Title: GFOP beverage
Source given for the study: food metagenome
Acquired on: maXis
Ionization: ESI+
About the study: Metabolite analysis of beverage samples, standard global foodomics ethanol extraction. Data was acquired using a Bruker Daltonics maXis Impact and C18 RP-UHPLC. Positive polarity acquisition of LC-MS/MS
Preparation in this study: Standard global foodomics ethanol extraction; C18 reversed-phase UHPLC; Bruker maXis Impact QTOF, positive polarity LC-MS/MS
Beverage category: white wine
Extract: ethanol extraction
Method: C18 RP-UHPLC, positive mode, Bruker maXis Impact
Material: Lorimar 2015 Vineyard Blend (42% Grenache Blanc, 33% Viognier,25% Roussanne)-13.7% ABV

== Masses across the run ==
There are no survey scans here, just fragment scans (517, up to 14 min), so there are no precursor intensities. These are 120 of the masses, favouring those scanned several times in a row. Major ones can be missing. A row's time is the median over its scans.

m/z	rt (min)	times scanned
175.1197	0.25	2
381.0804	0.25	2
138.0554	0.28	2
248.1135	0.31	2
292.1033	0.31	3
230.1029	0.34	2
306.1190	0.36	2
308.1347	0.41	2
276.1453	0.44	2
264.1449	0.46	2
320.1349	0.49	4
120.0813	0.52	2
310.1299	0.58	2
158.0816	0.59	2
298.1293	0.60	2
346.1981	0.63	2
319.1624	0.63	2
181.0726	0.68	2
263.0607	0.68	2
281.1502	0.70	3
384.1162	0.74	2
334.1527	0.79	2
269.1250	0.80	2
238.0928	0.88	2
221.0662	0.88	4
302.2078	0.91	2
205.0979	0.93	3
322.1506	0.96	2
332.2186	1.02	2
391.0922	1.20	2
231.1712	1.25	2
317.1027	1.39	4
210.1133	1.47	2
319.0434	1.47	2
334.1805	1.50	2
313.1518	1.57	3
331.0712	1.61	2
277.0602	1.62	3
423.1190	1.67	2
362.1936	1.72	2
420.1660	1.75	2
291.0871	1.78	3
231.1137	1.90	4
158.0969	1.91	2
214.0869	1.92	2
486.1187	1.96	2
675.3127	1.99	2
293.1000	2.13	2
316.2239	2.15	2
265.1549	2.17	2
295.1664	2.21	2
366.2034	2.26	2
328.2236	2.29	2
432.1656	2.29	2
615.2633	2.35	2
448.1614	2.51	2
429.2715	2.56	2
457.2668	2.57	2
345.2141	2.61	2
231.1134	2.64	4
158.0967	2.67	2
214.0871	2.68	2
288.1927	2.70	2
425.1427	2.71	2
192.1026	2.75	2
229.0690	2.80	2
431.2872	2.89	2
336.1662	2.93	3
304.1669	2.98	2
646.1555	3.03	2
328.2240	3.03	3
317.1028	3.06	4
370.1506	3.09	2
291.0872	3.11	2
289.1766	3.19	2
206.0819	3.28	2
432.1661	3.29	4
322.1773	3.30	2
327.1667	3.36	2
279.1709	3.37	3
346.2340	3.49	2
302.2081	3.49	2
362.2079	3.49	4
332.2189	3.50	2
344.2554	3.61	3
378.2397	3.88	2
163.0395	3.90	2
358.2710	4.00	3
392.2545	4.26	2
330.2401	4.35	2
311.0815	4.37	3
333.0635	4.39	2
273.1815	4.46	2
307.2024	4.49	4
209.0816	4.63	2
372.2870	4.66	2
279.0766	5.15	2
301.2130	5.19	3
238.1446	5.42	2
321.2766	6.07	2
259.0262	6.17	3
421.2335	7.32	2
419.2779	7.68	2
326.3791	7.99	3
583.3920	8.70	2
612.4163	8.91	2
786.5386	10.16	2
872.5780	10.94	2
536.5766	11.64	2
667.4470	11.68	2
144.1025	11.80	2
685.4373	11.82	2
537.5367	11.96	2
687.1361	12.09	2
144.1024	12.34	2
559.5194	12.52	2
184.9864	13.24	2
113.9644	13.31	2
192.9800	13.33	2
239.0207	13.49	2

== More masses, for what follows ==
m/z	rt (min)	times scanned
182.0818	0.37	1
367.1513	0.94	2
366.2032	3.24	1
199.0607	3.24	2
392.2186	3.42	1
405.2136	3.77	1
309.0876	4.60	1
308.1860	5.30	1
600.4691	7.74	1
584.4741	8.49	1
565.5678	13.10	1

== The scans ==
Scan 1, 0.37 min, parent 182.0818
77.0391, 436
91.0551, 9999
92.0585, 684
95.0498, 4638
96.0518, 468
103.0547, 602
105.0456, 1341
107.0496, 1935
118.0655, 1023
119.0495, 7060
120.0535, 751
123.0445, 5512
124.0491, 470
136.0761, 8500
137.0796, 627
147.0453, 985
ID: Neutral losses: CH2O2 (formic acid (or H2O + CO)) to 136.0761, C2H5NO2 (glycine) to 107.0496. Marker ions: 136.0761 tyrosine immonium, 107.0496 hydroxybenzyl, 91.0551 benzyl/tropylium. Neutral formula C9H11NO3 ([M+H]+); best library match Tyrosine, SMILES NC(Cc1ccc(O)cc1)C(=O)O.

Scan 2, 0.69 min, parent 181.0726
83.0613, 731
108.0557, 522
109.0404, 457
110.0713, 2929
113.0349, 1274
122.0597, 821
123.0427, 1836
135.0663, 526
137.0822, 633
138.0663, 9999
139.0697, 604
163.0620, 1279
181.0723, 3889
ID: Neutral losses: H2O (water) to 163.0620. [M+H]+, C7H8N4O2, c1(=O)[nH]c(=O)c2c(ncn2C)n1C, Theobromine [level 2]

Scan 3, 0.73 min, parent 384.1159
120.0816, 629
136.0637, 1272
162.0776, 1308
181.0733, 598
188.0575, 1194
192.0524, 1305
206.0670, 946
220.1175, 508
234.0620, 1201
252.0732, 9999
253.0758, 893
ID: Putatively S-N6-succinyladenosine (C14H17N5O8, [M+H]+): O=C(O)CC(Nc1ncnc2c1ncn2C1OC(CO)C(O)C1O)C(=O)O

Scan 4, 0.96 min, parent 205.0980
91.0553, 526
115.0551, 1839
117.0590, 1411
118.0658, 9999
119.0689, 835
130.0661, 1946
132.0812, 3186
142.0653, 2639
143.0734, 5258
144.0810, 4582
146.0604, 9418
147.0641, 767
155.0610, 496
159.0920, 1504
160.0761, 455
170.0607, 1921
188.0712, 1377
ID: Assigned product ions: 146.0604 C9H8NO+, 144.0810 C10H10N+, 118.0658 C8H8N+. Level 2: Tryptophan | C11H12N2O2 | [M+H]+ | c1[nH]c2ccccc2c1CC(N)C(=O)O

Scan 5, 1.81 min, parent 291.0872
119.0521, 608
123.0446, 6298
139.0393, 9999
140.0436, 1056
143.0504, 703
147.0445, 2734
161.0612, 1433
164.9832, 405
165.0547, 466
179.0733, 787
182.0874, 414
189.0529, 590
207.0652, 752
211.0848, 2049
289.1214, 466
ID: Fragments: 161.0612 C10H9O2+, 147.0445 C9H7O2+, 139.0393 C7H7O3+, 123.0446 C7H7O2+. Level 2: epicatechin | C15H14O6 | [M+H]+ | c1c(O)cc(O)c2c1OC(c1ccc(O)c(O)c1)C(O)C2 Ambiguous: 3`,4,4`,5,7-Pentahydroxyflavan (Oc1cc(O)c2c(c1)OC(c1ccc(O)c(O)c1)CC2O) fits too.

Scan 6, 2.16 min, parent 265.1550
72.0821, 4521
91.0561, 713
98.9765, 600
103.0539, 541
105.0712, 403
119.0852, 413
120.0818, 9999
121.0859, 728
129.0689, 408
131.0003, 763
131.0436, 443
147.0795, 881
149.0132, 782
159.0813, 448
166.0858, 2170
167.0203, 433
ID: Tentatively Feruloylputrescine, COc1cc(C=CC(=O)NCCCCN)ccc1O (C14H20N2O3, [M+H]+). This scan alone may not settle the call.
Chance of each structure for C14H20N2O3 [M+H]+: Feruloylputrescine, COc1cc(C=CC(=O)NCCCCN)ccc1O (0.59); other (0.41)

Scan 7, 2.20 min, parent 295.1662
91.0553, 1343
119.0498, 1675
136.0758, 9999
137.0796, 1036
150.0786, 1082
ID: Level 2: H-Tyr-Leu-OH | C15H22N2O4 | [M+H]+ | CC(C)CC(NC(=O)C(N)Cc1ccc(O)cc1)C(=O)O Ambiguous: H-Tyr-Ile-OH (CCC(C)C(NC(=O)C(N)Cc1ccc(O)cc1)C(=O)O) fits too.

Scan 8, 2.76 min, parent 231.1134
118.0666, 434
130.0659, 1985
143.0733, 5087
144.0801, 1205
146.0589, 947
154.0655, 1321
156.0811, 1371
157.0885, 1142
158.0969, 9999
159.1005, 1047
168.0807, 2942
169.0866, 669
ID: The precursor loses C2H5NO2 (glycine) to 156.0811. Diagnostic: 130.0659 indolylmethyl (quinolinium). Level 2: Tetrahydroharman-3-carboxylic acid | C13H14N2O2 | [M+H]+ | CC1NC(C(=O)O)Cc2c1[nH]c1ccccc21

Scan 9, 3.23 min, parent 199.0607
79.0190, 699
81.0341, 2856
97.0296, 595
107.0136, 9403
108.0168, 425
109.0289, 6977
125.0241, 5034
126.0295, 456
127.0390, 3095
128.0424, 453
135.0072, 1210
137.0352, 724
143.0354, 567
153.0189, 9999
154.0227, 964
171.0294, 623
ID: Tentative: Ethyl gallate (C9H10O5, [M+H]+), CCOC(=O)c1cc(O)c(O)c(O)c1, or a close isomer.

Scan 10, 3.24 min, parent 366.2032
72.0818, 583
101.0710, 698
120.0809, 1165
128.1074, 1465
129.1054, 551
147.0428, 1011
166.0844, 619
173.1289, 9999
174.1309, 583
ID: [M+H]+ of C18H27N3O5; a weak lead is Thr-Val-Phe, CC(C)C(NC(=O)C(N)C(C)O)C(=O)NC(Cc1ccccc1)C(=O)O or something close to it.

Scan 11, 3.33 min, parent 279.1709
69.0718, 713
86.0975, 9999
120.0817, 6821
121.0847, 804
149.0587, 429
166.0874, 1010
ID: C15H22N2O3, seen as [M+H]+. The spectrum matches H-Leu-Phe-OH, CC(C)CC(N)C(=O)NC(Cc1ccccc1)C(=O)O (MSI level 2). Regioisomers cannot be ruled out by MS2.

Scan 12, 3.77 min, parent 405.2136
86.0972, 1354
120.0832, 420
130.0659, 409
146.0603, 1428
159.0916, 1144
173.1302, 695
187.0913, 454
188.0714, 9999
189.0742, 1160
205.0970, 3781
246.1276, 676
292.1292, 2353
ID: [M+H]+ of C20H28N4O5; a weak lead is CCC(C)C(N)C(=O)NC(CO)C(=O)NC(Cc1c[nH]c2ccccc12)C(=O)O or something close to it.
Chance of each structure for C20H28N4O5 [M+H]+: CCC(C)C(N)C(=O)NC(CO)C(=O)NC(Cc1c[nH]c2ccccc12)C(=O)O (0.06); CC(C)CC(N)C(=O)NC(CO)C(=O)NC(Cc1c[nH]c2ccccc12)C(=O)O (0.05); other (0.89)

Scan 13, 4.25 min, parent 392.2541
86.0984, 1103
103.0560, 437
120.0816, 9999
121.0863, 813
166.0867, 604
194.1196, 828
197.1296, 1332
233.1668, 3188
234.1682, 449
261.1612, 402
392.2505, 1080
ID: [M+H]+ of C21H33N3O4; a weak lead is Phe-Leu-Leu, CC(C)CC(NC(=O)C(CC(C)C)NC(=O)C(N)Cc1ccccc1)C(=O)O or something close to it.
Chance of each structure for C21H33N3O4 [M+H]+: Phe-Leu-Leu, CC(C)CC(NC(=O)C(CC(C)C)NC(=O)C(N)Cc1ccccc1)C(=O)O (0.34); Phe-Leu-Ile, CCC(C)C(NC(=O)C(CC(C)C)NC(=O)C(N)Cc1ccccc1)C(=O)O (0.14); Phe-Ile-Leu, CCC(C)C(NC(=O)C(N)Cc1ccccc1)C(=O)NC(CC(C)C)C(=O)O (0.08); Phe-Ile-Ile, CCC(C)C(NC(=O)C(NC(=O)C(N)Cc1ccccc1)C(C)CC)C(=O)O (0.05); other (0.39)

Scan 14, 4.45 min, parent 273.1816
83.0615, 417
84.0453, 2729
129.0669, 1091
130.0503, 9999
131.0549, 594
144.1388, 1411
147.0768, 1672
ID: Fragment formulas: 147.0768 C5H11N2O3+, 144.1388 C8H18NO+, 130.0503 C5H8NO3+, 84.0453 C4H6NO+. Level 2: C13H24N2O4 | [M+H]+ | CCCCCCCC(=O)NC(CCC(N)=O)C(=O)O

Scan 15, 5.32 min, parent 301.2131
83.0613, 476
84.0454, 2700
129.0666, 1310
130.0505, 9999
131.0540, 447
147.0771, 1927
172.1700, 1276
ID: Fragment formulas: 147.0771 C5H11N2O3+, 130.0505 C5H8NO3+, 84.0454 C4H6NO+. C15H28N2O4, seen as [M+H]+. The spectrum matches Gln-C10:0, CCCCCCCCCC(=O)NC(CCC(N)=O)C(=O)O (MSI level 2).

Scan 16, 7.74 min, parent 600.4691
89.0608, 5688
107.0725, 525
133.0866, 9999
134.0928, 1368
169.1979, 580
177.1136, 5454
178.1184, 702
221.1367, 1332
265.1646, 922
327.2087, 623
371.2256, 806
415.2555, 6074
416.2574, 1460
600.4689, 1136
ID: [M+NH4]+ of C30H62O10; probably Polidocanol, CCCCCCCCCCCCOCCOCCOCCOCCOCCOCCOCCOCCOCCO or a near isomer.

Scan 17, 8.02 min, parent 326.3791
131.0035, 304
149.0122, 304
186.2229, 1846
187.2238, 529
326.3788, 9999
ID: [M]+ of C22H48N; probably Didecyl-dimethylammonium, CCCCCCCCCC[N+](C)(C)CCCCCCCCCC or a near isomer. Likely class: Organonitrogen compounds.

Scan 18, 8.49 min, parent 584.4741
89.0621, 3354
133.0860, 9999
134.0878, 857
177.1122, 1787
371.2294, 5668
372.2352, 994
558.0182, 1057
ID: [M+NH4]+ of C30H62O9; a weak lead is CCCCCCCCCCCCCCOCCOCCOCCOCCOCCOCCOCCOCCO or something close to it.

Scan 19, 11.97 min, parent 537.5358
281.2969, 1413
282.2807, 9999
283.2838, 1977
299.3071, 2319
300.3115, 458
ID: [M+H]+ of C34H68N2O2; a weak lead is N-[2-(hexadecanoylamino)ethyl]hexadecanamide, CCCCCCCCCCCCCCCC(=O)NCCNC(=O)CCCCCCCCCCCCCCC or something close to it. Likely class: Fatty Acyls.

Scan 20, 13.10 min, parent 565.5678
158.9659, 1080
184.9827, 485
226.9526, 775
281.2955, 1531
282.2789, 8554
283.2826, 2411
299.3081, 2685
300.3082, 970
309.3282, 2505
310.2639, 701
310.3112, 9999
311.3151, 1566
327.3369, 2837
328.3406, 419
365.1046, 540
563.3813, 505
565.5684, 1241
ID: Fragments: 310.3112 C20H40NO+, 309.3282 C20H41N2+, 281.2955 C18H37N2+. [M+H]+ of C36H72N2O2; a weak lead is N-[2-(hexadecanoylamino)ethyl]octadecanamide, CCCCCCCCCCCCCCCCCC(=O)NCCNC(=O)CCCCCCCCCCCCCCC or something close to it.

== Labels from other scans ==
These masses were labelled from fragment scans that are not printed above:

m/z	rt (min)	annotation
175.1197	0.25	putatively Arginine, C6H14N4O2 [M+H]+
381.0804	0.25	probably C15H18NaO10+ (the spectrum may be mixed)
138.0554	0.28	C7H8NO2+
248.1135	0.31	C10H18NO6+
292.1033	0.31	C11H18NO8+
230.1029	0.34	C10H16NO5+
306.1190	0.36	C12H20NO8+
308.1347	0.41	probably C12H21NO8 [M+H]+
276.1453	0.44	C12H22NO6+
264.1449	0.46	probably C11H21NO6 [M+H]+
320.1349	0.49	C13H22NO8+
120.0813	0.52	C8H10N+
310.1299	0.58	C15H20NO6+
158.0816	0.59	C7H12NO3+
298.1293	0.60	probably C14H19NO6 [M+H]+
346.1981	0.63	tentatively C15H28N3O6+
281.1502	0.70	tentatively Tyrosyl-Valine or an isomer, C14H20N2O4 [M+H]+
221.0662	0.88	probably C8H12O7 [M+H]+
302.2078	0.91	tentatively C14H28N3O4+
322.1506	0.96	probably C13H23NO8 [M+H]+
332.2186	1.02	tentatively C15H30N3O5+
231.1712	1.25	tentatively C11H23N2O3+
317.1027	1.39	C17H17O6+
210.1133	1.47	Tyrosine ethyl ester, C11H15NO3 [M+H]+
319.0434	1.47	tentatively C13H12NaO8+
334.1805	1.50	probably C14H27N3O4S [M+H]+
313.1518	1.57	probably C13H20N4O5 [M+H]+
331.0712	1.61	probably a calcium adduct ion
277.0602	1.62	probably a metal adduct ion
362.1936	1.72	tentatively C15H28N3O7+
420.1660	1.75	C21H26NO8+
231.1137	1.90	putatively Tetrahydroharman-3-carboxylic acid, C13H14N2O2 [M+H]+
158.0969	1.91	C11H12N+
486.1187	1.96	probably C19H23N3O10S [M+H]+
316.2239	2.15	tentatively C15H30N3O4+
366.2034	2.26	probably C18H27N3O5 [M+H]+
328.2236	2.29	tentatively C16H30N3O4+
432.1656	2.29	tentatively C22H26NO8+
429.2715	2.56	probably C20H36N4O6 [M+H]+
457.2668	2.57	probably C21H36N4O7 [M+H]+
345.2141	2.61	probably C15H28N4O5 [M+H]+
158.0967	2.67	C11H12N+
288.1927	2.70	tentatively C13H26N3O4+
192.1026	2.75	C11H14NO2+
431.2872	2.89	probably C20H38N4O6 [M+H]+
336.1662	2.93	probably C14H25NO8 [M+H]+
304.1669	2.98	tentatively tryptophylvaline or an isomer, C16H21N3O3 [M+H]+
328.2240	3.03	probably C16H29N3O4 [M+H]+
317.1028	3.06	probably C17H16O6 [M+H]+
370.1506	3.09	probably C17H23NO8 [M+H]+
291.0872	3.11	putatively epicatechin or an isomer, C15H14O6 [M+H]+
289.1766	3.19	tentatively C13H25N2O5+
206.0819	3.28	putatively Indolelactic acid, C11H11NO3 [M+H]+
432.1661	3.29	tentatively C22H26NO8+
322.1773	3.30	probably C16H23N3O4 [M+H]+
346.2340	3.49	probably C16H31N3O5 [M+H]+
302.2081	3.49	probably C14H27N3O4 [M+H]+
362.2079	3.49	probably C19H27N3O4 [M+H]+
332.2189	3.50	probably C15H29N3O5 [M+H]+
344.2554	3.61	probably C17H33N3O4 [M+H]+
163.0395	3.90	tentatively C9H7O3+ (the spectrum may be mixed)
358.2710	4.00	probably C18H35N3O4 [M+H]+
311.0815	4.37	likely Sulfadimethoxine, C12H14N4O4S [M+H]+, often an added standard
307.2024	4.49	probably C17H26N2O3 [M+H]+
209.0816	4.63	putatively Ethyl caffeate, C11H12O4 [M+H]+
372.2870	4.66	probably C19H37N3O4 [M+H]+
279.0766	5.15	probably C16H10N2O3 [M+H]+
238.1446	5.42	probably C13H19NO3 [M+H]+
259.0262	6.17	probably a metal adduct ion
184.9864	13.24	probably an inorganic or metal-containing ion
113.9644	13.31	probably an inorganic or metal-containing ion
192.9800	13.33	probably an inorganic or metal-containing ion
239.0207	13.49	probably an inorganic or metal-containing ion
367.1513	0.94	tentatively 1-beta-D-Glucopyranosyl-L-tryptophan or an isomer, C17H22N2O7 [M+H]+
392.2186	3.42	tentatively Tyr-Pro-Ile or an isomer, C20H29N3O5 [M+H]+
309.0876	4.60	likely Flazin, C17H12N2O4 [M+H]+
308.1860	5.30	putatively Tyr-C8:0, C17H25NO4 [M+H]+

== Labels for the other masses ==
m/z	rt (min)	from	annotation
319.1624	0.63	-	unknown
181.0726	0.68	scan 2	putatively Theobromine, C7H8N4O2 [M+H]+
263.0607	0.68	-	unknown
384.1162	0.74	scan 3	putatively S-N6-succinyladenosine, C14H17N5O8 [M+H]+
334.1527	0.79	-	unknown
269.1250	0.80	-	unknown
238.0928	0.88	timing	probably [M+NH4]+ of the molecule that gives 221.0662 (C8H12O7)
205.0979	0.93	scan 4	putatively Tryptophan, C11H12N2O2 [M+H]+
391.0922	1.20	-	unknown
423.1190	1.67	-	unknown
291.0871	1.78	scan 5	putatively epicatechin or an isomer, C15H14O6 [M+H]+
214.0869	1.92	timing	probably [M+H-NH3]+ of the molecule that gives 231.1137 (putatively Tetrahydroharman-3-carboxylic acid)
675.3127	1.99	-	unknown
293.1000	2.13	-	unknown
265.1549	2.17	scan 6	tentatively Feruloylputrescine, C14H20N2O3 [M+H]+
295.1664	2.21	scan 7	putatively H-Tyr-Leu-OH or an isomer, C15H22N2O4 [M+H]+
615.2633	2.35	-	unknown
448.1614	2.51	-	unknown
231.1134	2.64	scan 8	putatively Tetrahydroharman-3-carboxylic acid, C13H14N2O2 [M+H]+
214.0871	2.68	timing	probably [M+H-NH3]+ of the molecule that gives 231.1134 (putatively Tetrahydroharman-3-carboxylic acid)
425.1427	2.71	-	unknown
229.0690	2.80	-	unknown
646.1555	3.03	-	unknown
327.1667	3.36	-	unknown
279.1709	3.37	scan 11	putatively H-Leu-Phe-OH or an isomer, C15H22N2O3 [M+H]+
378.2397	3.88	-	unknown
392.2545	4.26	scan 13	tentatively Phe-Leu-Leu or an isomer, C21H33N3O4 [M+H]+
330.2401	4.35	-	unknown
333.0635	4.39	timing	probably [M+Na]+ of the molecule that gives 311.0815 (likely Sulfadimethoxine), often an added standard
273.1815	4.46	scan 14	putatively CCCCCCCC(=O)NC(CCC(N)=O)C(=O)O, C13H24N2O4 [M+H]+
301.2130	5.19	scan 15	putatively Gln-C10:0, C15H28N2O4 [M+H]+
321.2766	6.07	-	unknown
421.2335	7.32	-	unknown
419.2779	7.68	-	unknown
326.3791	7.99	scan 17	likely Didecyl-dimethylammonium or an isomer, C22H48N [M]+, usually a lab contaminant
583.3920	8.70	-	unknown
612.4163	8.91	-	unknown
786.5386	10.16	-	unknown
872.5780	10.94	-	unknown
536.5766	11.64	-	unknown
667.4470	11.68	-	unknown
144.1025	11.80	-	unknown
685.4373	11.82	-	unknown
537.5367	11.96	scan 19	tentatively N-[2-(hexadecanoylamino)ethyl]hexadecanamide or an isomer, C34H68N2O2 [M+H]+, usually a lab contaminant
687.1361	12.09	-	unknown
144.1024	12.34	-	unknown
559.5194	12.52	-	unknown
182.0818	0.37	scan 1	putatively Tyrosine, C9H11NO3 [M+H]+
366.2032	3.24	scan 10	tentatively Thr-Val-Phe or an isomer, C18H27N3O5 [M+H]+
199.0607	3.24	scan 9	tentatively Ethyl gallate or an isomer, C9H10O5 [M+H]+
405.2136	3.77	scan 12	tentatively CCC(C)C(N)C(=O)NC(CO)C(=O)NC(Cc1c[nH]c2ccccc12)C(=O)O or an isomer, C20H28N4O5 [M+H]+
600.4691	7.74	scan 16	likely Polidocanol or an isomer, C30H62O10 [M+NH4]+, usually a lab contaminant
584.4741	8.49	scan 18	tentatively CCCCCCCCCCCCCCOCCOCCOCCOCCOCCOCCOCCOCCO or an isomer, C30H62O9 [M+NH4]+, usually a lab contaminant
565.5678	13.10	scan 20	tentatively N-[2-(hexadecanoylamino)ethyl]octadecanamide or an isomer, C36H72N2O2 [M+H]+, usually a lab contaminant

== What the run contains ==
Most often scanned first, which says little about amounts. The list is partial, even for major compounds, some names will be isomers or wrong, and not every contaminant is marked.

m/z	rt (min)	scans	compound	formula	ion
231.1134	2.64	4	putatively Tetrahydroharman-3-carboxylic acid	C13H14N2O2	[M+H]+
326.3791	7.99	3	likely Didecyl-dimethylammonium or an isomer, usually a lab contaminant	C22H48N	[M]+
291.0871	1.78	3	putatively epicatechin or an isomer	C15H14O6	[M+H]+
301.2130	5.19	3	putatively Gln-C10:0	C15H28N2O4	[M+H]+
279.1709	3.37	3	putatively H-Leu-Phe-OH or an isomer	C15H22N2O3	[M+H]+
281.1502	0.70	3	tentatively Tyrosyl-Valine or an isomer	C14H20N2O4	[M+H]+
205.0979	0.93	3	putatively Tryptophan	C11H12N2O2	[M+H]+
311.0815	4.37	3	likely Sulfadimethoxine, often an added standard	C12H14N4O4S	[M+H]+
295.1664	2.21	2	putatively H-Tyr-Leu-OH or an isomer	C15H22N2O4	[M+H]+
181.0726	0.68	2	putatively Theobromine	C7H8N4O2	[M+H]+
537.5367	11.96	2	tentatively N-[2-(hexadecanoylamino)ethyl]hexadecanamide or an isomer, usually a lab contaminant	C34H68N2O2	[M+H]+
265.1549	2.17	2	tentatively Feruloylputrescine	C14H20N2O3	[M+H]+
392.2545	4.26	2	tentatively Phe-Leu-Leu or an isomer	C21H33N3O4	[M+H]+
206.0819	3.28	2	putatively Indolelactic acid	C11H11NO3	[M+H]+
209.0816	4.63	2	putatively Ethyl caffeate	C11H12O4	[M+H]+
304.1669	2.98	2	tentatively tryptophylvaline or an isomer	C16H21N3O3	[M+H]+
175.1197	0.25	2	putatively Arginine	C6H14N4O2	[M+H]+
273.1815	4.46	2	putatively CCCCCCCC(=O)NC(CCC(N)=O)C(=O)O	C13H24N2O4	[M+H]+
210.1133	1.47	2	Tyrosine ethyl ester	C11H15NO3	[M+H]+
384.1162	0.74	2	putatively S-N6-succinyladenosine	C14H17N5O8	[M+H]+
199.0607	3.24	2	tentatively Ethyl gallate or an isomer	C9H10O5	[M+H]+
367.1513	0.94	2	tentatively 1-beta-D-Glucopyranosyl-L-tryptophan or an isomer	C17H22N2O7	[M+H]+
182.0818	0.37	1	putatively Tyrosine	C9H11NO3	[M+H]+
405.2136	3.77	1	tentatively CCC(C)C(N)C(=O)NC(CO)C(=O)NC(Cc1c[nH]c2ccccc12)C(=O)O or an isomer	C20H28N4O5	[M+H]+
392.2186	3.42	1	tentatively Tyr-Pro-Ile or an isomer	C20H29N3O5	[M+H]+
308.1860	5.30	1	putatively Tyr-C8:0	C17H25NO4	[M+H]+
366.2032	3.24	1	tentatively Thr-Val-Phe or an isomer	C18H27N3O5	[M+H]+
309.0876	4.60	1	likely Flazin	C17H12N2O4	[M+H]+
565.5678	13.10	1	tentatively N-[2-(hexadecanoylamino)ethyl]octadecanamide or an isomer, usually a lab contaminant	C36H72N2O2	[M+H]+
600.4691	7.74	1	likely Polidocanol or an isomer, usually a lab contaminant	C30H62O10	[M+NH4]+
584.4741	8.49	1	tentatively CCCCCCCCCCCCCCOCCOCCOCCOCCOCCOCCOCCOCCO or an isomer, usually a lab contaminant	C30H62O9	[M+NH4]+